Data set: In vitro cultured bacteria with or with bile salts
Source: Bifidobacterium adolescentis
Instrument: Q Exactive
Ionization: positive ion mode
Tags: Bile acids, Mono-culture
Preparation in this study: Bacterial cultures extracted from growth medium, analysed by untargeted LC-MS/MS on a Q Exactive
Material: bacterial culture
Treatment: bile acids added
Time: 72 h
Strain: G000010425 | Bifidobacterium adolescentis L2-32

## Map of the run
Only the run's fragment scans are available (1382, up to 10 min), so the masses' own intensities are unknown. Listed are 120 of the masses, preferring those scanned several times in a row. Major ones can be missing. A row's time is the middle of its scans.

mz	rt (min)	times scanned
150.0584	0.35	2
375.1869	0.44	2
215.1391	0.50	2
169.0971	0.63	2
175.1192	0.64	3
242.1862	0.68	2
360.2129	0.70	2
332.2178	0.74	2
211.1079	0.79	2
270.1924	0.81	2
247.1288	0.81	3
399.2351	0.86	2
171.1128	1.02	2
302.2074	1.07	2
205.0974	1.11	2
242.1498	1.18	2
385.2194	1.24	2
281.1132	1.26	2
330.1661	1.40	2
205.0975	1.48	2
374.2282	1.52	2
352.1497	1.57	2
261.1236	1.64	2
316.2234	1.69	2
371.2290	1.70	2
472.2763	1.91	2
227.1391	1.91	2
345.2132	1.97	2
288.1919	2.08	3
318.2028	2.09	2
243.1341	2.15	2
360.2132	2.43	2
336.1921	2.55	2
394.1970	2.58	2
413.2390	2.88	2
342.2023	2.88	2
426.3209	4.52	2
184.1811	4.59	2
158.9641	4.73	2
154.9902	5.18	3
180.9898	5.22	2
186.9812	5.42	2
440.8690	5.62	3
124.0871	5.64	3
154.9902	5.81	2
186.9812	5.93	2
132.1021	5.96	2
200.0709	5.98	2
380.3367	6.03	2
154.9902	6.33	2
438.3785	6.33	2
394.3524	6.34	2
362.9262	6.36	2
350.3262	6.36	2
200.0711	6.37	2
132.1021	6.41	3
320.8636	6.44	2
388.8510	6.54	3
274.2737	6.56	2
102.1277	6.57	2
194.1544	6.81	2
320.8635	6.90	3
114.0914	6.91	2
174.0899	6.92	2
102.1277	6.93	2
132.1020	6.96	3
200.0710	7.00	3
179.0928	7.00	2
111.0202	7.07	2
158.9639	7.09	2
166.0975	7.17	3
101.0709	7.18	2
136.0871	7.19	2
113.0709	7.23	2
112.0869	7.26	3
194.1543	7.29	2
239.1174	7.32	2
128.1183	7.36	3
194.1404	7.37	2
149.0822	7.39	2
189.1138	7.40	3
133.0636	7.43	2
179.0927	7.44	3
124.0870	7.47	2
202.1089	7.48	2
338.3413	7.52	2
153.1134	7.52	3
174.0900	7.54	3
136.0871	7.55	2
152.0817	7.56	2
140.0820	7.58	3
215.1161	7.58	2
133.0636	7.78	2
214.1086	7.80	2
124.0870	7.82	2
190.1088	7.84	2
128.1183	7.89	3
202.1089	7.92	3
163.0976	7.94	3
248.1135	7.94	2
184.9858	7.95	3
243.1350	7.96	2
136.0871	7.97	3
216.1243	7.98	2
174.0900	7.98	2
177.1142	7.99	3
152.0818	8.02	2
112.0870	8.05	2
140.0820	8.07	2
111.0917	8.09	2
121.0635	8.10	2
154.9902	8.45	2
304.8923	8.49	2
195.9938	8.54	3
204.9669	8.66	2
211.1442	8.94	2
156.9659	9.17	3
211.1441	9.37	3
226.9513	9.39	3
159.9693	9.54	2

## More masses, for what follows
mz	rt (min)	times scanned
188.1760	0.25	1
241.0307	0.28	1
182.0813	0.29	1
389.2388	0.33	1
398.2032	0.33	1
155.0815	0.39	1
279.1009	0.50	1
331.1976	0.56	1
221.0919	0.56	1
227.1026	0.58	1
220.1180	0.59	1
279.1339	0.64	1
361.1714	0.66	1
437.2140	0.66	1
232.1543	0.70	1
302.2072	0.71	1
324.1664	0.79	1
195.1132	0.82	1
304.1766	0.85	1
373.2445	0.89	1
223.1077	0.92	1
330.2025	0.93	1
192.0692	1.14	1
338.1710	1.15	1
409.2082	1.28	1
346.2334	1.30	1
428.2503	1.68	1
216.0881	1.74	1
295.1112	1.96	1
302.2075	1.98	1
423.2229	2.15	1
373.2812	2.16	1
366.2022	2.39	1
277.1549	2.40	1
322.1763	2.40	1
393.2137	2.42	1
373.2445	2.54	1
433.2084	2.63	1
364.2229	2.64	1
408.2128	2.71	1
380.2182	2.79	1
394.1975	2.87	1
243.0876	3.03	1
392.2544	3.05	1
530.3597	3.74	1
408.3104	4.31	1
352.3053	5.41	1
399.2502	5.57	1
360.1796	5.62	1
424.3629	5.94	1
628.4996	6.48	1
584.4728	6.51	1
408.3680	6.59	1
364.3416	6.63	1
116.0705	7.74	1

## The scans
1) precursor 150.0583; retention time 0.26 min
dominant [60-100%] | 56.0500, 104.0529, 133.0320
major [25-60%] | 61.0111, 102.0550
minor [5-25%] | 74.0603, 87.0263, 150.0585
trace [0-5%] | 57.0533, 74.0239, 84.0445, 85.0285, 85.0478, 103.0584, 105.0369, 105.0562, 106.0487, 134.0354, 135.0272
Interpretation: Putatively Methionine (C5H11NO2S, [M+H]+): CSCCC(N)C(=O)O Stereochemistry is not determined. (Carboxylic acids and derivatives).
Peak assignments: 56.0500 C3H6N+ (loss of C2H6O2S) | 61.0111 C2H5S+ (loss of C3H7NO2) | 74.0239 C2H4NO2+ (loss of C3H8S) | 74.0603 C3H8NO+ (loss of C2H4OS) | 84.0445 C4H6NO+ | 85.0285 C4H5O2+ | 87.0263 C4H7S+ (loss of CH5NO2) | 102.0550 C4H8NO2+ (loss of CH4S) | 104.0529 C4H10NS+ (loss of CH2O2) | 105.0369 C4H9OS+ (loss of CH3NO) | 133.0320 C5H9O2S+ (loss of NH3) | 150.0585 precursor

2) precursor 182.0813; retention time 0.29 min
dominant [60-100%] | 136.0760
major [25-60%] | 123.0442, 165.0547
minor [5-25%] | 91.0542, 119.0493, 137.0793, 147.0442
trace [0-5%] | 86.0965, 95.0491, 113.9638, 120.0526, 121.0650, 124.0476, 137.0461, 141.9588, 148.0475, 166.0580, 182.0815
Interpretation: Tyrosine, C9H11NO3, [M+H]+, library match (level 2). SMILES NC(Cc1ccc(O)cc1)C(=O)O. (Carboxylic acids and derivatives).
Peak assignments: 91.0542 C7H7+ (loss of C2H5NO3) | 95.0491 C6H7O+ (loss of C3H5NO2) | 119.0493 C8H7O+ (loss of CH5NO2) | 121.0650 C8H9O+ (loss of CH3NO2) | 123.0442 C7H7O2+ (loss of C2H5NO) | 136.0760 C8H10NO+ (loss of CH2O2) | 147.0442 C9H7O2+ (loss of H2O + NH3) | 165.0547 C9H9O3+ (loss of NH3) | 182.0815 precursor

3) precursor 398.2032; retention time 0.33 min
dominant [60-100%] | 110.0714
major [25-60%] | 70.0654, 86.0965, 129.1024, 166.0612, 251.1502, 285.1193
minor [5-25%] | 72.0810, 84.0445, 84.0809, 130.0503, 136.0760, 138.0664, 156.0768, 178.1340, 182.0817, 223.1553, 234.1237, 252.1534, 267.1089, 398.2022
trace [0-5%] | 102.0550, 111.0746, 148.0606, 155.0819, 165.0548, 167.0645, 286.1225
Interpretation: Tentatively CC(C)CC(NC(=O)C(N)Cc1cnc[nH]1)C(=O)NC(CCC(=O)O)C(=O)O or a related isomer (C17H27N5O6, [M+H]+). Class: Polypeptides.
Peak assignments: 70.0654 C4H8N+ | 72.0810 C4H10N+ | 84.0445 C4H6NO+ | 84.0809 C5H10N+ | 86.0965 C5H12N+ | 102.0550 C4H8NO2+ | 110.0714 C5H8N3+ | 129.1024 C6H13N2O+ | 130.0503 C5H8NO3+ | 136.0760 C8H10NO+ | 138.0664 C6H8N3O+ | 148.0606 C5H10NO4+ | 156.0768 C6H10N3O2+ | 165.0548 C9H9O3+ | 166.0612 C7H8N3O2+ | 178.1340 C10H16N3+ | 182.0817 C9H12NO3+ | 234.1237 C12H16N3O2+ (loss of C5H12N2O4) | 267.1089 C11H15N4O4+ (loss of C6H13NO2) | 285.1193 C11H17N4O5+ (loss of C6H11NO) | 398.2022 precursor

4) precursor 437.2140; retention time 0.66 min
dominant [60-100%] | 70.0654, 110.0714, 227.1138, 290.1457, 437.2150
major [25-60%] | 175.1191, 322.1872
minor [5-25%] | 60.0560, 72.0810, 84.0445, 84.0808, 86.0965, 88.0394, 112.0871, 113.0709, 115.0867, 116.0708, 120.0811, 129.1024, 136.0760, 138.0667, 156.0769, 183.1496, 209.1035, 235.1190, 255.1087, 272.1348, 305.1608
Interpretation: Tentatively Asp-Arg-Phe, NC(N)=NCCCC(NC(=O)C(N)CC(=O)O)C(=O)NC(Cc1ccccc1)C(=O)O or a related isomer (C19H28N6O6, [M+H]+). Class: Polypeptides.
Peak assignments: 70.0654 C4H8N+ | 72.0810 C4H10N+ | 84.0445 C4H6NO+ | 84.0808 C5H10N+ | 86.0965 C5H12N+ | 88.0394 C3H6NO2+ | 110.0714 C5H8N3+ | 112.0871 C5H10N3+ | 113.0709 C5H9N2O+ | 115.0867 C5H11N2O+ | 116.0708 C5H10NO2+ | 120.0811 C8H10N+ | 129.1024 C6H13N2O+ | 136.0760 C8H10NO+ | 138.0667 C6H8N3O+ | 156.0769 C6H10N3O2+ | 175.1191 C6H15N4O2+ | 183.1496 C10H19N2O+ | 209.1035 C9H13N4O2+ | 227.1138 C9H15N4O3+ | 255.1087 C10H15N4O4+ (loss of C9H14N2O2) | 272.1348 C10H18N5O4+ (loss of C9H11NO2) | 290.1457 C10H20N5O5+ (loss of C9H9NO) | 305.1608 C15H21N4O3+ (loss of C4H8N2O3) | 322.1872 C15H24N5O3+ (loss of C4H5NO3) | 437.2150 precursor

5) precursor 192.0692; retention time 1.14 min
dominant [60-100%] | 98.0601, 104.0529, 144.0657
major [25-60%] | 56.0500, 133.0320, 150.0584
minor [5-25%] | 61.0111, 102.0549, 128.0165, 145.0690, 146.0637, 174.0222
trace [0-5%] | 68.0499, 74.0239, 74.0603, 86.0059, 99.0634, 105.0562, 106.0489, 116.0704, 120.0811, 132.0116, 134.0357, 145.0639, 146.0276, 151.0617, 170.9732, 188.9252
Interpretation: C7H13NO3S, seen as [M+H]+. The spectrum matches N-acetyl-dl-methionine, CSCCC(N=C(C)O)C(=O)O (MSI level 2). Alternative with the same formula: CCCC(=O)NC(CS)C(=O)O.
Peak assignments: 56.0500 C3H6N+ (loss of C4H8O3S) | 61.0111 C2H5S+ (loss of C5H9NO3) | 68.0499 C4H6N+ (loss of C3H8O3S) | 74.0239 C2H4NO2+ (loss of C5H10OS) | 74.0603 C3H8NO+ (loss of C4H6O2S) | 98.0601 C5H8NO+ (loss of C2H6O2S) | 102.0549 C4H8NO2+ (loss of C3H6OS) | 104.0529 C4H10NS+ (loss of C3H4O3) | 128.0165 C5H6NOS+ | 133.0320 C5H9O2S+ (loss of C2H5NO) | 144.0657 C6H10NO3+ (loss of CH4S) | 146.0637 C6H12NOS+ (loss of CH2O2) | 150.0584 C5H12NO2S+ (loss of C2H2O)

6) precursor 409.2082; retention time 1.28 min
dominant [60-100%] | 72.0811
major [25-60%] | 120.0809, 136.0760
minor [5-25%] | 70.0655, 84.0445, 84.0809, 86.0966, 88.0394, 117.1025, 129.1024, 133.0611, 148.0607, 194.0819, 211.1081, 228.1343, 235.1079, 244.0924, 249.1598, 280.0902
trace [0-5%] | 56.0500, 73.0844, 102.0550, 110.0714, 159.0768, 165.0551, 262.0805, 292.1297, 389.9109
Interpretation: Tentatively Val-Gln-Tyr, CC(C)C(N)C(=O)NC(CCC(N)=O)C(=O)NC(Cc1ccc(O)cc1)C(=O)O or a related isomer (C19H28N4O6, [M+H]+). Class: Polypeptides.
Peak assignments: 70.0655 C4H8N+ | 72.0811 C4H10N+ | 84.0445 C4H6NO+ | 84.0809 C5H10N+ | 86.0966 C5H12N+ | 88.0394 C3H6NO2+ | 102.0550 C4H8NO2+ | 117.1025 C5H13N2O+ | 120.0809 C8H10N+ | 129.1024 C6H13N2O+ | 133.0611 C4H9N2O3+ | 136.0760 C8H10NO+ | 148.0607 C5H10NO4+ | 194.0819 C10H12NO3+ | 211.1081 C10H15N2O3+ (loss of C9H14N2O3) | 228.1343 C10H18N3O3+ (loss of C9H11NO3) | 235.1079 C12H15N2O3+ (loss of C7H14N2O3) | 244.0924 C9H14N3O5+ (loss of C10H15NO) | 249.1598 C14H21N2O2+ (loss of C5H8N2O4) | 292.1297 C14H18N3O4+ (loss of C5H11NO2)
Structure candidates for C19H28N4O6 [M+H]+, most likely first: Val-Gln-Tyr, CC(C)C(N)C(=O)NC(CCC(N)=O)C(=O)NC(Cc1ccc(O)cc1)C(=O)O (41%) | something else (59%)

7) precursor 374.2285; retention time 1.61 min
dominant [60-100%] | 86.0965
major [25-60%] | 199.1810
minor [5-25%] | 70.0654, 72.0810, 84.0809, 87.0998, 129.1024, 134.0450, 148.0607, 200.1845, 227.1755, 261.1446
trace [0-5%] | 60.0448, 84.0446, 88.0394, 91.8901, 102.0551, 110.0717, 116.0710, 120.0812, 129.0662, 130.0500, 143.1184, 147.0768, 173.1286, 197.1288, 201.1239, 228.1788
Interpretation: Tentatively Ile-Ile-Glu, CCC(C)C(N)C(=O)NC(C(=O)NC(CCC(=O)O)C(=O)O)C(C)CC or a related isomer (C17H31N3O6, [M+H]+).
Peak assignments: 70.0654 C4H8N+ | 72.0810 C4H10N+ | 84.0809 C5H10N+ | 86.0965 C5H12N+ | 129.1024 C6H13N2O+ | 134.0450 C4H8NO4+ | 148.0607 C5H10NO4+ | 199.1810 C11H23N2O+ (loss of C6H9NO5) | 227.1755 C12H23N2O2+ (loss of C5H9NO4) | 261.1446 C11H21N2O5+ (loss of C6H11NO)
Structure candidates for C17H31N3O6 [M+H]+, most likely first: Ile-Ile-Glu, CCC(C)C(N)C(=O)NC(C(=O)NC(CCC(=O)O)C(=O)O)C(C)CC (16%) | Leu-Leu-Glu, CC(C)CC(N)C(=O)NC(CC(C)C)C(=O)NC(CCC(=O)O)C(=O)O (10%) | Ile-Leu-Glu, CCC(C)C(N)C(=O)NC(CC(C)C)C(=O)NC(CCC(=O)O)C(=O)O (7%) | Leu-Ile-Glu, CCC(C)C(NC(=O)C(N)CC(C)C)C(=O)NC(CCC(=O)O)C(=O)O (5%) | something else (62%)

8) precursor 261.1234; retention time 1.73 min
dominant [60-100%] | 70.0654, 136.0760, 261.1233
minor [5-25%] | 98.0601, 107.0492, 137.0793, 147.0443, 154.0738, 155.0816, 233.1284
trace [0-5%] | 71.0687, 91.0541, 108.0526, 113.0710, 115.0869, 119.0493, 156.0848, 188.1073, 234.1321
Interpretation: [M+H]+ of cyclo(tyrosyl-prolyl) (C14H16N2O3); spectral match. O=C1C(Cc2ccc(O)cc2)N=C(O)C2CCCN12.
Peak assignments: 70.0654 C4H8N+ pyrrolinium (proline/pyrrolidine immonium) | 98.0601 C5H8NO+ (loss of C9H9NO2) | 107.0492 C7H7O+ hydroxybenzyl | 113.0710 C5H9N2O+ (loss of C9H8O2) | 119.0493 C8H7O+ (loss of C6H10N2O2) | 136.0760 C8H10NO+ tyrosine immonium | 147.0443 C9H7O2+ (loss of C5H10N2O) | 155.0816 C7H11N2O2+ (loss of C7H6O) | 188.1073 C12H14NO+ (loss of C2H3NO2) | 233.1284 C13H17N2O2+ (loss of CO) | 261.1233 precursor

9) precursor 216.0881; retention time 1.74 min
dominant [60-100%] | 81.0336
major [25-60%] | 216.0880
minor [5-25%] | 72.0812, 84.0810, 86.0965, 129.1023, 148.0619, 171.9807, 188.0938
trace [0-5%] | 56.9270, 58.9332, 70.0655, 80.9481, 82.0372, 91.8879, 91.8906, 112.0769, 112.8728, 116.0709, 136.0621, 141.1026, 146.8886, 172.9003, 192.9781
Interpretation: Tentatively kinetin, c1coc(CNc2[nH]cnc3ncnc2-3)c1 (C10H9N5O, [M+H]+). A better scan would help confirm this.
Peak assignments: 81.0336 C5H5O+ (loss of C5H5N5) | 148.0619 C6H6N5+ (loss of C4H4O) | 188.0938 C9H10N5+ (loss of CO) | 216.0880 precursor
Structure candidates for C10H9N5O [M+H]+, most likely first: kinetin, c1coc(CNc2[nH]cnc3ncnc2-3)c1 (59%) | N-(furan-2-ylmethyl)-6,9-dihydropurin-8-imine, C1=NCC2=NC(=NCc3ccco3)NC2=N1 (5%) | something else (36%)

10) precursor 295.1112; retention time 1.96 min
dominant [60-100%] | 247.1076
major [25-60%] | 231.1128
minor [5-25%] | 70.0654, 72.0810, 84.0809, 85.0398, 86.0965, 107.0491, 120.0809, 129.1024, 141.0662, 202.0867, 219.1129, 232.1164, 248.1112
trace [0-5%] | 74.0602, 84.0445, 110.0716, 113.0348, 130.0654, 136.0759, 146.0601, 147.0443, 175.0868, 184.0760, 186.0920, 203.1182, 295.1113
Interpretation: Tentatively CSCCC1NC(=O)C(Cc2ccc(O)cc2)NC1=O or a related isomer (C14H18N2O3S, [M+H]+).
Peak assignments: 70.0654 C4H8N+ | 72.0810 C4H10N+ | 84.0445 C4H6NO+ | 84.0809 C5H10N+ | 85.0398 C3H5N2O+ | 86.0965 C5H12N+ | 107.0491 C7H7O+ (loss of C7H12N2O2S) | 120.0809 C8H10N+ (loss of C6H9NO3S) | 129.1024 C6H13N2O+ (loss of C8H6O2S) | 141.0662 C6H9N2O2+ (loss of C8H10OS) | 146.0601 C9H8NO+ (loss of C5H11NO2S) | 202.0867 C12H12NO2+ (loss of C2H7NOS) | 203.1182 C12H15N2O+ (loss of C2H4O2S) | 219.1129 C12H15N2O2+ (loss of C2H4OS) | 231.1128 C13H15N2O2+ (loss of CH4OS) | 247.1076 C13H15N2O3+ (loss of CH4S) | 295.1113 precursor

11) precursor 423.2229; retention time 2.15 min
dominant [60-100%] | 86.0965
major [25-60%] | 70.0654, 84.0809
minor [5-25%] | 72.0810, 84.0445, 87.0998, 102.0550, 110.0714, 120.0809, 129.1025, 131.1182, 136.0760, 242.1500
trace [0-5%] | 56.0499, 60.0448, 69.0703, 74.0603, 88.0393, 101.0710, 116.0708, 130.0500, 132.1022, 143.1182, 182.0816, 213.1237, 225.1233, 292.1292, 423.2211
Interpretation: Tentatively Ile-Gln-Tyr, CCC(C)C(N)C(=O)NC(CCC(N)=O)C(=O)NC(Cc1ccc(O)cc1)C(=O)O or a related isomer (C20H30N4O6, [M+H]+).
Peak assignments: 70.0654 C4H8N+ | 72.0810 C4H10N+ | 74.0603 C3H8NO+ | 84.0445 C4H6NO+ | 84.0809 C5H10N+ | 86.0965 C5H12N+ | 101.0710 C4H9N2O+ | 102.0550 C4H8NO2+ | 110.0714 C5H8N3+ | 120.0809 C8H10N+ | 129.1025 C6H13N2O+ | 131.1182 C6H15N2O+ | 136.0760 C8H10NO+ | 225.1233 C11H17N2O3+ (loss of C9H14N2O3) | 242.1500 C11H20N3O3+ (loss of C9H11NO3) | 292.1292 C14H18N3O4+ (loss of C6H13NO2) | 423.2211 precursor
Structure candidates for C20H30N4O6 [M+H]+, most likely first: Ile-Gln-Tyr, CCC(C)C(N)C(=O)NC(CCC(N)=O)C(=O)NC(Cc1ccc(O)cc1)C(=O)O (22%) | Leu-Gln-Tyr, CC(C)CC(N)C(=O)NC(CCC(N)=O)C(=O)NC(Cc1ccc(O)cc1)C(=O)O (4%) | something else (74%)

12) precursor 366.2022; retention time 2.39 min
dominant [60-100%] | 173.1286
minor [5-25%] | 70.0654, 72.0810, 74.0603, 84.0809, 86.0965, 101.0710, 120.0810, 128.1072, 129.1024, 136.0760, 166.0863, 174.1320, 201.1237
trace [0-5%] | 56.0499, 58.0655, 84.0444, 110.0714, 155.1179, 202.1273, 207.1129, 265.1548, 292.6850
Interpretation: Tentatively Thr-Val-Phe, CC(C)C(NC(=O)C(N)C(C)O)C(=O)NC(Cc1ccccc1)C(=O)O or a related isomer (C18H27N3O5, [M+H]+). Class: Polypeptides.
Peak assignments: 70.0654 C4H8N+ | 72.0810 C4H10N+ | 74.0603 C3H8NO+ | 84.0809 C5H10N+ | 86.0965 C5H12N+ | 101.0710 C4H9N2O+ | 120.0810 C8H10N+ | 128.1072 C7H14NO+ | 129.1024 C6H13N2O+ | 136.0760 C8H10NO+ | 166.0863 C9H12NO2+ | 173.1286 C8H17N2O2+ (loss of C10H11NO3) | 201.1237 C9H17N2O3+ (loss of C9H11NO2)

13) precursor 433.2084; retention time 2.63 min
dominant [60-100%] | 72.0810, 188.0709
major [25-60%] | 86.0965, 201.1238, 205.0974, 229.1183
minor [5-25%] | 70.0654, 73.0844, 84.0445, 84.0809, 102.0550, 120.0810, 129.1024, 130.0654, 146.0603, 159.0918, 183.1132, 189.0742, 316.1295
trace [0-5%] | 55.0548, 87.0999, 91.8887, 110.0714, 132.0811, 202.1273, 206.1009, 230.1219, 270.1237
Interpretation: Tentatively CC(C)C(N)C(=O)NC(CCC(=O)O)C(=O)NC(Cc1c[nH]c2ccccc12)C(=O)O or a related isomer (C21H28N4O6, [M+H]+). Class: Polypeptides.
Peak assignments: 55.0548 C4H7+ | 70.0654 C4H8N+ | 72.0810 C4H10N+ | 84.0445 C4H6NO+ | 84.0809 C5H10N+ | 86.0965 C5H12N+ | 102.0550 C4H8NO2+ | 120.0810 C8H10N+ | 129.1024 C6H13N2O+ | 130.0654 C9H8N+ | 146.0603 C9H8NO+ | 159.0918 C10H11N2+ | 183.1132 C9H15N2O2+ | 188.0709 C11H10NO2+ | 201.1238 C9H17N2O3+ | 205.0974 C11H13N2O2+ | 229.1183 C10H17N2O4+ | 270.1237 C15H16N3O2+ (loss of C6H13NO4) | 316.1295 C16H18N3O4+ (loss of C5H11NO2)
Structure candidates for C21H28N4O6 [M+H]+, most likely first: CC(C)C(N)C(=O)NC(CCC(=O)O)C(=O)NC(Cc1c[nH]c2ccccc12)C(=O)O (34%) | CC(C)C(NC(=O)C(N)CCC(=O)O)C(=O)NC(Cc1c[nH]c2ccccc12)C(=O)O (7%) | something else (59%)

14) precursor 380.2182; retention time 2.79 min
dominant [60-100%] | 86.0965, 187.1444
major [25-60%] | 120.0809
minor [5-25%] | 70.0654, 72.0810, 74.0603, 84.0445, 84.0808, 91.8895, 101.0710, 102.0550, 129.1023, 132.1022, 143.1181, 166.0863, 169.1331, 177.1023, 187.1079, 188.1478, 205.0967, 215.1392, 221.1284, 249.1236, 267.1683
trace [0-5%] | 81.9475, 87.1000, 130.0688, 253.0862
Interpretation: Tentatively Thr-Ile-Phe, CCC(C)C(NC(=O)C(N)C(C)O)C(=O)NC(Cc1ccccc1)C(=O)O or a related isomer (C19H29N3O5, [M+H]+). Class: Polypeptides.
Peak assignments: 70.0654 C4H8N+ | 72.0810 C4H10N+ | 74.0603 C3H8NO+ | 84.0445 C4H6NO+ | 84.0808 C5H10N+ | 86.0965 C5H12N+ | 101.0710 C4H9N2O+ | 102.0550 C4H8NO2+ | 120.0809 C8H10N+ | 129.1023 C6H13N2O+ | 132.1022 C6H14NO2+ | 143.1181 C7H15N2O+ | 166.0863 C9H12NO2+ | 169.1331 C9H17N2O+ | 177.1023 C10H13N2O+ | 187.1079 C8H15N2O3+ (loss of C11H15NO2) | 187.1444 C9H19N2O2+ (loss of C10H11NO3) | 205.0967 C11H13N2O2+ (loss of C8H17NO3) | 215.1392 C10H19N2O3+ (loss of C9H11NO2) | 221.1284 C12H17N2O2+ (loss of C7H13NO3) | 249.1236 C13H17N2O3+ (loss of C6H13NO2)

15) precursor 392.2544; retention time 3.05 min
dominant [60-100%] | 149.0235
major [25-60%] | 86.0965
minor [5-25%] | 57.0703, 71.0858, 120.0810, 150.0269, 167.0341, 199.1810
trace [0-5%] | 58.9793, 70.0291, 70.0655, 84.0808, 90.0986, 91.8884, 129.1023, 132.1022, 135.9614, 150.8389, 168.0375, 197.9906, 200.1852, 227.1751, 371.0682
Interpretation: Tentatively Leu-Leu-Phe, CC(C)CC(N)C(=O)NC(CC(C)C)C(=O)NC(Cc1ccccc1)C(=O)O or a related isomer (C21H33N3O4, [M+H]+). Class: Polypeptides.
Peak assignments: 57.0703 C4H9+ | 71.0858 C5H11+ | 86.0965 C5H12N+ | 120.0810 C8H10N+ | 149.0235 C8H5O3+ | 167.0341 C8H7O4+ | 199.1810 C11H23N2O+ (loss of C10H11NO3)
Structure candidates for C21H33N3O4 [M+H]+, most likely first: Leu-Leu-Phe, CC(C)CC(N)C(=O)NC(CC(C)C)C(=O)NC(Cc1ccccc1)C(=O)O (23%) | Leu-Ile-Phe, CCC(C)C(NC(=O)C(N)CC(C)C)C(=O)NC(Cc1ccccc1)C(=O)O (10%) | Ile-Leu-Phe, CCC(C)C(N)C(=O)NC(CC(C)C)C(=O)NC(Cc1ccccc1)C(=O)O (6%) | Ile-Ile-Phe, CCC(C)C(N)C(=O)NC(C(=O)NC(Cc1ccccc1)C(=O)O)C(C)CC (6%) | something else (55%)

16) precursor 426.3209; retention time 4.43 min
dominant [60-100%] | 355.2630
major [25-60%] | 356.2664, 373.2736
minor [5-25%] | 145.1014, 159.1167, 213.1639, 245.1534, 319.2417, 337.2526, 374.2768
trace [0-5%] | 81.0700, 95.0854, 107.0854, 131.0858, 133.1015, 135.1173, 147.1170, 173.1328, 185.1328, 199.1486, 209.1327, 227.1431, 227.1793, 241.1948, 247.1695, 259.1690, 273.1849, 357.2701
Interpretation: [M+NH4]+, C24H40O5, C1C(O)C2C(CC(O)C3(C)C(C(C)CCC(=O)O)CCC23)C2(C)CCC(O)CC12, cholic acid [level 2].
Peak assignments: 81.0700 C6H9+ | 95.0854 C7H11+ | 107.0854 C8H11+ | 131.0858 C10H11+ | 133.1015 C10H13+ | 135.1173 C10H15+ | 145.1014 C11H13+ | 147.1170 C11H15+ | 159.1167 C12H15+ | 173.1328 C13H17+ | 185.1328 C14H17+ | 199.1486 C15H19+ | 209.1327 C16H17+ | 213.1639 C16H21+ | 227.1431 C16H19O+ | 227.1793 C17H23+ | 337.2526 C24H33O+ | 355.2630 C24H35O2+ | 373.2736 C24H37O3+ (loss of 2 H2O + NH3)

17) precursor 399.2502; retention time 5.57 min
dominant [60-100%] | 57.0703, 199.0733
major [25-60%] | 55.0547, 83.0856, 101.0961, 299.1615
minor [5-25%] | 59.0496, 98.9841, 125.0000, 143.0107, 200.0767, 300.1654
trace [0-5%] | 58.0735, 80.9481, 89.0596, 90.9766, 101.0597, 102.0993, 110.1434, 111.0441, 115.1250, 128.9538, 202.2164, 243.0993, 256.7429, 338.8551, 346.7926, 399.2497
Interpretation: [M+H]+ of C18H39O7P: Tri(butoxyethyl)phosphate, CCCCOCCOP(=O)(OCCOCCCC)OCCOCCCC. Class: Organic phosphoric acids and derivatives.
Peak assignments: 55.0547 C4H7+ | 57.0703 C4H9+ | 59.0496 C3H7O+ | 83.0856 C6H11+ | 98.9841 H4O4P+ | 101.0961 C6H13O+ | 125.0000 C2H6O4P+ | 143.0107 C2H8O5P+ | 199.0733 C6H16O5P+ | 299.1615 C12H28O6P+ (loss of C6H12O) | 399.2497 precursor
Structure candidates for C18H39O7P [M+H]+, most likely first: Tri(butoxyethyl)phosphate, CCCCOCCOP(=O)(OCCOCCCC)OCCOCCCC (96%) | something else (4%)

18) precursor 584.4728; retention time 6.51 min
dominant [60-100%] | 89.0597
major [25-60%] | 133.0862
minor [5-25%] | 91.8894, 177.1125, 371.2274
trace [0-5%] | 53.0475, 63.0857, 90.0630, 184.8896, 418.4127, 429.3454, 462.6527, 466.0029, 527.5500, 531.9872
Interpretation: Tentatively CCCCCCCCCCCCCCOCCOCCOCCOCCOCCOCCOCCOCCO or a related isomer (C30H62O9, [M+NH4]+). Class: Organooxygen compounds.
Peak assignments: 89.0597 C4H9O2+ | 133.0862 C6H13O3+ | 177.1125 C8H17O4+ | 371.2274 C16H35O9+

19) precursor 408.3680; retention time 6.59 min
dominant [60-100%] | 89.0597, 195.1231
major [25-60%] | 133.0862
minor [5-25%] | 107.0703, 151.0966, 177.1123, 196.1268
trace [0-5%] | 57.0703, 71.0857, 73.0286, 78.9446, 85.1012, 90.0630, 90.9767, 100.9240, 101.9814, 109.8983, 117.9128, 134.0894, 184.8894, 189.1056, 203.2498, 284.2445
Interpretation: Tentatively 2-[2-[2-(2-tetradecoxyethoxy)ethoxy]ethoxy]ethanol, CCCCCCCCCCCCCCOCCOCCOCCOCCO or a related isomer (C22H46O5, [M+NH4]+). Class: Organooxygen compounds.
Peak assignments: 71.0857 C5H11+ | 107.0703 C4H11O3+ | 151.0966 C6H15O4+ | 195.1231 C8H19O5+

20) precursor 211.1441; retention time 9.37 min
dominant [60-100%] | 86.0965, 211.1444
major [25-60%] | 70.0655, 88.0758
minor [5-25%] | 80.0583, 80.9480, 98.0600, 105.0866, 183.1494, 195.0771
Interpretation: Tentatively Cyclo(proline-leucine), CC(C)CC1NC(=O)C2CCCN2C1=O or a related isomer (C11H18N2O2, [M+H]+). Class: Carboxylic acids and derivatives.
Peak assignments: 70.0655 C4H8N+ (loss of C7H11NO2) | 86.0965 C5H12N+ (loss of C6H7NO2) | 88.0758 C4H10NO+ (loss of C7H9NO) | 98.0600 C5H8NO+ (loss of C6H11NO) | 183.1494 C10H19N2O+ (loss of CO) | 211.1444 precursor

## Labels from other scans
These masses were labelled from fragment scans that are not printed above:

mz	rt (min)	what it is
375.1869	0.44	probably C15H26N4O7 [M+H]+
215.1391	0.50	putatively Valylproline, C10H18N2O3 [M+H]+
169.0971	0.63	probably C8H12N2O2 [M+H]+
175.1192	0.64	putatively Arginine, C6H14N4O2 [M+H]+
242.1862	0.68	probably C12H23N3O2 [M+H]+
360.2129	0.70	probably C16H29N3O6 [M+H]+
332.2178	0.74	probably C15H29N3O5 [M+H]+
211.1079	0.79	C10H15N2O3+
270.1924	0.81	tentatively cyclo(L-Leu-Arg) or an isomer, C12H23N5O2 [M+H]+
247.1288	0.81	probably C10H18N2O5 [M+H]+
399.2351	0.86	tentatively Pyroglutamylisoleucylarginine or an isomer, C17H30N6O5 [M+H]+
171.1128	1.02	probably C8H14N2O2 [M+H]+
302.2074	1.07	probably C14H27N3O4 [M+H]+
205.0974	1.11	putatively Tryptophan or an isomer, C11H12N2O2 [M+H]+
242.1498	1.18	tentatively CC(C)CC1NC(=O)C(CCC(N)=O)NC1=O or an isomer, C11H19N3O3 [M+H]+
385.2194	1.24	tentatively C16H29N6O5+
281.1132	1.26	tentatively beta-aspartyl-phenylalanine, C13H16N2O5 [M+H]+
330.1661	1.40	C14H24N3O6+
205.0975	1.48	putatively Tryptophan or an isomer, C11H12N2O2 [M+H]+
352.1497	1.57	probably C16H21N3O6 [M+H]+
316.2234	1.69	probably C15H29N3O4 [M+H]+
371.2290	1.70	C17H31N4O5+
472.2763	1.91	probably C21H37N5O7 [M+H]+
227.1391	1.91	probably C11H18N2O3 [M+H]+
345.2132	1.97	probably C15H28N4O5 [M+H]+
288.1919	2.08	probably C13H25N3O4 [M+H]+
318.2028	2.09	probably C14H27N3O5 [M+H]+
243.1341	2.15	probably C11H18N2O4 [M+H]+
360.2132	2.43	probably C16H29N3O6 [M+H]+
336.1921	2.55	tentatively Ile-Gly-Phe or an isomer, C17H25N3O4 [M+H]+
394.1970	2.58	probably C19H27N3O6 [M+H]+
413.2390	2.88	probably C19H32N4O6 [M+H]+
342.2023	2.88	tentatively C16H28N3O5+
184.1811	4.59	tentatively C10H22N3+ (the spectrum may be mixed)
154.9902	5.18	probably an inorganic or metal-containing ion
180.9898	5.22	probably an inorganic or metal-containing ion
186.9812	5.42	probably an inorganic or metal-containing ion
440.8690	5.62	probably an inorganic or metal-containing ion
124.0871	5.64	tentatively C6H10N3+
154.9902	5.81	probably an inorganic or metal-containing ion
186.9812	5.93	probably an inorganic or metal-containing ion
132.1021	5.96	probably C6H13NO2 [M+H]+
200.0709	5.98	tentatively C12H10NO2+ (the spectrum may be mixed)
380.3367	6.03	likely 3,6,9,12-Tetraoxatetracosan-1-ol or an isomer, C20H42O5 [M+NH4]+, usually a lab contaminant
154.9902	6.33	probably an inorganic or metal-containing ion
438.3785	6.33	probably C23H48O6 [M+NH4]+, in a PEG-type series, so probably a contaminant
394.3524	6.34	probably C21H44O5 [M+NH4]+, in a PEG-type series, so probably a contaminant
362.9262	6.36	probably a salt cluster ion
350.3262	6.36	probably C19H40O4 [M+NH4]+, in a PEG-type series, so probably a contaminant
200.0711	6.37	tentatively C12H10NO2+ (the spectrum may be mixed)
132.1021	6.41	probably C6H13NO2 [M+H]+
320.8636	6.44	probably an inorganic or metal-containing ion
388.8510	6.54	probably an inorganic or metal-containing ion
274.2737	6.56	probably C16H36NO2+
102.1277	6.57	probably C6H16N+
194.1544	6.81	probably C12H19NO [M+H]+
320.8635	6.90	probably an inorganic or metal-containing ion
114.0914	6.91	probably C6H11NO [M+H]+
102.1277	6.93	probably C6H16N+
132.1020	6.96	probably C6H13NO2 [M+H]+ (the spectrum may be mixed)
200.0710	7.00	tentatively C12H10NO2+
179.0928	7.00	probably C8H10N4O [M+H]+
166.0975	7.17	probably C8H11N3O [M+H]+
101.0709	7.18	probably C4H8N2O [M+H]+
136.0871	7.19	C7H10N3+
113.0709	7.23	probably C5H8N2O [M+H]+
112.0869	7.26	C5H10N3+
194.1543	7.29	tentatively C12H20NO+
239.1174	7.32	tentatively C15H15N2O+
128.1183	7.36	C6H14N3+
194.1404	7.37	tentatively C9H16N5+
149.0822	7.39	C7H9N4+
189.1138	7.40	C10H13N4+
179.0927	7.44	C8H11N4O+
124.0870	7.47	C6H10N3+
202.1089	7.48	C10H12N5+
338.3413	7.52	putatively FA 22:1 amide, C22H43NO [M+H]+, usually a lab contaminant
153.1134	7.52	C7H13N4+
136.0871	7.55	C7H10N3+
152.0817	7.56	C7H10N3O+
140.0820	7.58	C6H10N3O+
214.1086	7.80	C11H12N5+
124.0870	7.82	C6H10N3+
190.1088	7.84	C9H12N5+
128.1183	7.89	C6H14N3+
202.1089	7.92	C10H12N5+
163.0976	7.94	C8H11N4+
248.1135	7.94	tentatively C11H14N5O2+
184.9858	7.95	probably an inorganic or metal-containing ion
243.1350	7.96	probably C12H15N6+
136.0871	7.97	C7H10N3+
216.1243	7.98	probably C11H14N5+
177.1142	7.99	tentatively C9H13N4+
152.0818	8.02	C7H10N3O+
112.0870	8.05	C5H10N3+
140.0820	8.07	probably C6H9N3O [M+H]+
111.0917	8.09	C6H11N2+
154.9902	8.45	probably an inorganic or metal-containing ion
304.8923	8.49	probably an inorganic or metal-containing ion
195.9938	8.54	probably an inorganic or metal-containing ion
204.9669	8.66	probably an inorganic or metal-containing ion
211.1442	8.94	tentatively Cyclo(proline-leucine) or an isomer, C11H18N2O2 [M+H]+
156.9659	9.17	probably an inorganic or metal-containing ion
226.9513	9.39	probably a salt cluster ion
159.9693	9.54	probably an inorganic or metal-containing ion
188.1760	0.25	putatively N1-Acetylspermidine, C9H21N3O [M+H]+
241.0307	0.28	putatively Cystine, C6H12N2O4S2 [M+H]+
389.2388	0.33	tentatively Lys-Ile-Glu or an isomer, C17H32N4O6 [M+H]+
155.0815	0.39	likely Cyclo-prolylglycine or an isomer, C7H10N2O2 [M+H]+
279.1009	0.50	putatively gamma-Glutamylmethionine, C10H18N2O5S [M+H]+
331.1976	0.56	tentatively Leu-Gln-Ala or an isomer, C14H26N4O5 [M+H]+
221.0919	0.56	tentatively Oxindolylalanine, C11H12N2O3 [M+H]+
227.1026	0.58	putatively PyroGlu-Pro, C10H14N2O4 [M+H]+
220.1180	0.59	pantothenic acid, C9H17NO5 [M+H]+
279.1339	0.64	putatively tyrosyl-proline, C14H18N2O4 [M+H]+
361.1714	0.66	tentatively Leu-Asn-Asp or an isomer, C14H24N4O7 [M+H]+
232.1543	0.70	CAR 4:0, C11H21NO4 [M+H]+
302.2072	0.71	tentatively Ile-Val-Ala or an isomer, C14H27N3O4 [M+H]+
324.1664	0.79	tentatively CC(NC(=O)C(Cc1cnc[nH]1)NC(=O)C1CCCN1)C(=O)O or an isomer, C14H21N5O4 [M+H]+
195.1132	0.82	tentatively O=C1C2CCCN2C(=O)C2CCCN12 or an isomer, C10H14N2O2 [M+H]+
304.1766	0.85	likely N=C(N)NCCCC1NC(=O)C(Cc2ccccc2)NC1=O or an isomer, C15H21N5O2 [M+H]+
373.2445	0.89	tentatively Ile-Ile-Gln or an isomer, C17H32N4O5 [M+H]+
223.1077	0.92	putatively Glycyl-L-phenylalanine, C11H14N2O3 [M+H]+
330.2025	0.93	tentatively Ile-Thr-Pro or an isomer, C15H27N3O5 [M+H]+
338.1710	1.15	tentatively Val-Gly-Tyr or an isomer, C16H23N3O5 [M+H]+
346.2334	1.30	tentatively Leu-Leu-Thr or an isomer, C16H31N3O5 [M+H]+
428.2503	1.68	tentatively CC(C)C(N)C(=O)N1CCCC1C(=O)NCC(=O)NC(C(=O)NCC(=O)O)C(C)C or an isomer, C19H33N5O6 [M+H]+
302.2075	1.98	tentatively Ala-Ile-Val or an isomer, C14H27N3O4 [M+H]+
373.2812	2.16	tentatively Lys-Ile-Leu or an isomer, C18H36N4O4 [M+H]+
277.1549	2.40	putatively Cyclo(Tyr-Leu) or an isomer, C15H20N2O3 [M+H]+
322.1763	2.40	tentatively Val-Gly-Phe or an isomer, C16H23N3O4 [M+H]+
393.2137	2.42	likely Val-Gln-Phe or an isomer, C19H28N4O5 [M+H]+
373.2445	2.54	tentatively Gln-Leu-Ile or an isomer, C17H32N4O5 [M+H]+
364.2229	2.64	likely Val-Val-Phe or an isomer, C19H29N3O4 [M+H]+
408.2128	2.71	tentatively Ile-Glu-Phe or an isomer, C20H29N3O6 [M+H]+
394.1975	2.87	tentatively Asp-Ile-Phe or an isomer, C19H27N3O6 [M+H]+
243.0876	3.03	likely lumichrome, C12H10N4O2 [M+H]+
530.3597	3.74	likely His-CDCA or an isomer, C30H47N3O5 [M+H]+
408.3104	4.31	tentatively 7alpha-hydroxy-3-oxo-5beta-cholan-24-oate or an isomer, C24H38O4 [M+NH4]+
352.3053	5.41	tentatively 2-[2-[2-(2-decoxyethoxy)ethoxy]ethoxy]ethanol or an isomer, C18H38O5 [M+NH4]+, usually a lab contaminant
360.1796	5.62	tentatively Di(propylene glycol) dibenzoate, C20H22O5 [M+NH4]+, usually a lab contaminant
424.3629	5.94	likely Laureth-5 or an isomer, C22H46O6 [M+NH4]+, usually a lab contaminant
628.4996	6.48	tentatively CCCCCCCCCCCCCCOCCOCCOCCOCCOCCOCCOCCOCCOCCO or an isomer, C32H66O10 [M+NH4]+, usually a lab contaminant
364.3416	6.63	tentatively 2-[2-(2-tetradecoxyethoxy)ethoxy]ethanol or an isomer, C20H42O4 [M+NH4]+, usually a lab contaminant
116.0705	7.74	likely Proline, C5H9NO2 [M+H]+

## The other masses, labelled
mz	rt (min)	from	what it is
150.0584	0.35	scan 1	putatively Methionine, C5H11NO2S [M+H]+
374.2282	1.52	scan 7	tentatively Ile-Ile-Glu or an isomer, C17H31N3O6 [M+H]+
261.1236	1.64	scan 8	putatively cyclo(tyrosyl-prolyl), C14H16N2O3 [M+H]+
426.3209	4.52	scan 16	putatively cholic acid, C24H40O5 [M+NH4]+
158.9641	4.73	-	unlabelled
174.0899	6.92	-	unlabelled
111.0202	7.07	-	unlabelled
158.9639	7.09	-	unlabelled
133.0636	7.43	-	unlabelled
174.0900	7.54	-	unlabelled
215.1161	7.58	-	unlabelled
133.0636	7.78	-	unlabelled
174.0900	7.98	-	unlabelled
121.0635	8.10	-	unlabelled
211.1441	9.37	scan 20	tentatively Cyclo(proline-leucine) or an isomer, C11H18N2O2 [M+H]+
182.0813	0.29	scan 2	putatively Tyrosine, C9H11NO3 [M+H]+
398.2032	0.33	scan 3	tentatively CC(C)CC(NC(=O)C(N)Cc1cnc[nH]1)C(=O)NC(CCC(=O)O)C(=O)O or an isomer, C17H27N5O6 [M+H]+
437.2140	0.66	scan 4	tentatively Asp-Arg-Phe or an isomer, C19H28N6O6 [M+H]+
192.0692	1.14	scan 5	putatively N-acetyl-dl-methionine or an isomer, C7H13NO3S [M+H]+
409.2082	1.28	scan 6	tentatively Val-Gln-Tyr or an isomer, C19H28N4O6 [M+H]+
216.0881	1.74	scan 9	tentatively kinetin, C10H9N5O [M+H]+
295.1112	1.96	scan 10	tentatively CSCCC1NC(=O)C(Cc2ccc(O)cc2)NC1=O or an isomer, C14H18N2O3S [M+H]+
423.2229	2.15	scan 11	tentatively Ile-Gln-Tyr or an isomer, C20H30N4O6 [M+H]+
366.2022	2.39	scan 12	tentatively Thr-Val-Phe or an isomer, C18H27N3O5 [M+H]+
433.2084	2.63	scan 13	tentatively CC(C)C(N)C(=O)NC(CCC(=O)O)C(=O)NC(Cc1c[nH]c2ccccc12)C(=O)O or an isomer, C21H28N4O6 [M+H]+
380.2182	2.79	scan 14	tentatively Thr-Ile-Phe or an isomer, C19H29N3O5 [M+H]+
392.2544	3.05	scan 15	tentatively Leu-Leu-Phe or an isomer, C21H33N3O4 [M+H]+
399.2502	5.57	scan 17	Tri(butoxyethyl)phosphate, C18H39O7P [M+H]+, usually a lab contaminant
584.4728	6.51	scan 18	tentatively CCCCCCCCCCCCCCOCCOCCOCCOCCOCCOCCOCCOCCO or an isomer, C30H62O9 [M+NH4]+, usually a lab contaminant
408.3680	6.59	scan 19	tentatively 2-[2-[2-(2-tetradecoxyethoxy)ethoxy]ethoxy]ethanol or an isomer, C22H46O5 [M+NH4]+, usually a lab contaminant

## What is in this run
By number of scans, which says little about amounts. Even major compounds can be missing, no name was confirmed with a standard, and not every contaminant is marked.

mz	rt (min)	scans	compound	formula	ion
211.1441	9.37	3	tentatively Cyclo(proline-leucine) or an isomer	C11H18N2O2	[M+H]+
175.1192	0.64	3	putatively Arginine	C6H14N4O2	[M+H]+
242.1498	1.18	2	tentatively CC(C)CC1NC(=O)C(CCC(N)=O)NC1=O or an isomer	C11H19N3O3	[M+H]+
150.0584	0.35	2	putatively Methionine	C5H11NO2S	[M+H]+
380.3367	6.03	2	likely 3,6,9,12-Tetraoxatetracosan-1-ol or an isomer, usually a lab contaminant	C20H42O5	[M+NH4]+
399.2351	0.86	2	tentatively Pyroglutamylisoleucylarginine or an isomer	C17H30N6O5	[M+H]+
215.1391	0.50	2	putatively Valylproline	C10H18N2O3	[M+H]+
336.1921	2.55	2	tentatively Ile-Gly-Phe or an isomer	C17H25N3O4	[M+H]+
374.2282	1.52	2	tentatively Ile-Ile-Glu or an isomer	C17H31N3O6	[M+H]+
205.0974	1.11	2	putatively Tryptophan or an isomer	C11H12N2O2	[M+H]+
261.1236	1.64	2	putatively cyclo(tyrosyl-prolyl)	C14H16N2O3	[M+H]+
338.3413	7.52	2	putatively FA 22:1 amide, usually a lab contaminant	C22H43NO	[M+H]+
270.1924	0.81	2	tentatively cyclo(L-Leu-Arg) or an isomer	C12H23N5O2	[M+H]+
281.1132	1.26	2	tentatively beta-aspartyl-phenylalanine	C13H16N2O5	[M+H]+
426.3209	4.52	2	putatively cholic acid	C24H40O5	[M+NH4]+
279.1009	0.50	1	putatively gamma-Glutamylmethionine	C10H18N2O5S	[M+H]+
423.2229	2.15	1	tentatively Ile-Gln-Tyr or an isomer	C20H30N4O6	[M+H]+
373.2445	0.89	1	tentatively Ile-Ile-Gln or an isomer	C17H32N4O5	[M+H]+
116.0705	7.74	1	likely Proline	C5H9NO2	[M+H]+
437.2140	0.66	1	tentatively Asp-Arg-Phe or an isomer	C19H28N6O6	[M+H]+
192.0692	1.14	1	putatively N-acetyl-dl-methionine or an isomer	C7H13NO3S	[M+H]+
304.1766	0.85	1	likely N=C(N)NCCCC1NC(=O)C(Cc2ccccc2)NC1=O or an isomer	C15H21N5O2	[M+H]+
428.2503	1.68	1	tentatively CC(C)C(N)C(=O)N1CCCC1C(=O)NCC(=O)NC(C(=O)NCC(=O)O)C(C)C or an isomer	C19H33N5O6	[M+H]+
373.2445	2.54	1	tentatively Gln-Leu-Ile or an isomer	C17H32N4O5	[M+H]+
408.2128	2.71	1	tentatively Ile-Glu-Phe or an isomer	C20H29N3O6	[M+H]+
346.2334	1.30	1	tentatively Leu-Leu-Thr or an isomer	C16H31N3O5	[M+H]+
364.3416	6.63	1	tentatively 2-[2-(2-tetradecoxyethoxy)ethoxy]ethanol or an isomer, usually a lab contaminant	C20H42O4	[M+NH4]+
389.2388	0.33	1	tentatively Lys-Ile-Glu or an isomer	C17H32N4O6	[M+H]+
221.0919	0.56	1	tentatively Oxindolylalanine	C11H12N2O3	[M+H]+
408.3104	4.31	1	tentatively 7alpha-hydroxy-3-oxo-5beta-cholan-24-oate or an isomer	C24H38O4	[M+NH4]+
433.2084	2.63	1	tentatively CC(C)C(N)C(=O)NC(CCC(=O)O)C(=O)NC(Cc1c[nH]c2ccccc12)C(=O)O or an isomer	C21H28N4O6	[M+H]+
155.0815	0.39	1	likely Cyclo-prolylglycine or an isomer	C7H10N2O2	[M+H]+
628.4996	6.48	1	tentatively CCCCCCCCCCCCCCOCCOCCOCCOCCOCCOCCOCCOCCOCCO or an isomer, usually a lab contaminant	C32H66O10	[M+NH4]+
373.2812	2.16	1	tentatively Lys-Ile-Leu or an isomer	C18H36N4O4	[M+H]+
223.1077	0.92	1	putatively Glycyl-L-phenylalanine	C11H14N2O3	[M+H]+
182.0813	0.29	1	putatively Tyrosine	C9H11NO3	[M+H]+
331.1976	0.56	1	tentatively Leu-Gln-Ala or an isomer	C14H26N4O5	[M+H]+
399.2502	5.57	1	Tri(butoxyethyl)phosphate, usually a lab contaminant	C18H39O7P	[M+H]+
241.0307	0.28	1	putatively Cystine	C6H12N2O4S2	[M+H]+
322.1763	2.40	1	tentatively Val-Gly-Phe or an isomer	C16H23N3O4	[M+H]+
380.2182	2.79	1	tentatively Thr-Ile-Phe or an isomer	C19H29N3O5	[M+H]+
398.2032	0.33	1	tentatively CC(C)CC(NC(=O)C(N)Cc1cnc[nH]1)C(=O)NC(CCC(=O)O)C(=O)O or an isomer	C17H27N5O6	[M+H]+
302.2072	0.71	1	tentatively Ile-Val-Ala or an isomer	C14H27N3O4	[M+H]+
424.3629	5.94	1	likely Laureth-5 or an isomer, usually a lab contaminant	C22H46O6	[M+NH4]+
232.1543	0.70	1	CAR 4:0	C11H21NO4	[M+H]+
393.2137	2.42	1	likely Val-Gln-Phe or an isomer	C19H28N4O5	[M+H]+
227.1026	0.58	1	putatively PyroGlu-Pro	C10H14N2O4	[M+H]+
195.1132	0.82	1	tentatively O=C1C2CCCN2C(=O)C2CCCN12 or an isomer	C10H14N2O2	[M+H]+
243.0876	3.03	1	likely lumichrome	C12H10N4O2	[M+H]+
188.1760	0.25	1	putatively N1-Acetylspermidine	C9H21N3O	[M+H]+
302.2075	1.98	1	tentatively Ala-Ile-Val or an isomer	C14H27N3O4	[M+H]+
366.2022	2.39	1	tentatively Thr-Val-Phe or an isomer	C18H27N3O5	[M+H]+
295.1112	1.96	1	tentatively CSCCC1NC(=O)C(Cc2ccc(O)cc2)NC1=O or an isomer	C14H18N2O3S	[M+H]+
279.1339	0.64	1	putatively tyrosyl-proline	C14H18N2O4	[M+H]+
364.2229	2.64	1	likely Val-Val-Phe or an isomer	C19H29N3O4	[M+H]+
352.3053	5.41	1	tentatively 2-[2-[2-(2-decoxyethoxy)ethoxy]ethoxy]ethanol or an isomer, usually a lab contaminant	C18H38O5	[M+NH4]+
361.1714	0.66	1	tentatively Leu-Asn-Asp or an isomer	C14H24N4O7	[M+H]+
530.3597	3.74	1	likely His-CDCA or an isomer	C30H47N3O5	[M+H]+
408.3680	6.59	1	tentatively 2-[2-[2-(2-tetradecoxyethoxy)ethoxy]ethoxy]ethanol or an isomer, usually a lab contaminant	C22H46O5	[M+NH4]+
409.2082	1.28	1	tentatively Val-Gln-Tyr or an isomer	C19H28N4O6	[M+H]+
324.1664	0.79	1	tentatively CC(NC(=O)C(Cc1cnc[nH]1)NC(=O)C1CCCN1)C(=O)O or an isomer	C14H21N5O4	[M+H]+
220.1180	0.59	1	pantothenic acid	C9H17NO5	[M+H]+
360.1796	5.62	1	tentatively Di(propylene glycol) dibenzoate, usually a lab contaminant	C20H22O5	[M+NH4]+
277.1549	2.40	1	putatively Cyclo(Tyr-Leu) or an isomer	C15H20N2O3	[M+H]+
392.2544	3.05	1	tentatively Leu-Leu-Phe or an isomer	C21H33N3O4	[M+H]+
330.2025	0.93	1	tentatively Ile-Thr-Pro or an isomer	C15H27N3O5	[M+H]+
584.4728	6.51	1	tentatively CCCCCCCCCCCCCCOCCOCCOCCOCCOCCOCCOCCOCCO or an isomer, usually a lab contaminant	C30H62O9	[M+NH4]+
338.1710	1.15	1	tentatively Val-Gly-Tyr or an isomer	C16H23N3O5	[M+H]+
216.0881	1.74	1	tentatively kinetin	C10H9N5O	[M+H]+
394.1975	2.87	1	tentatively Asp-Ile-Phe or an isomer	C19H27N3O6	[M+H]+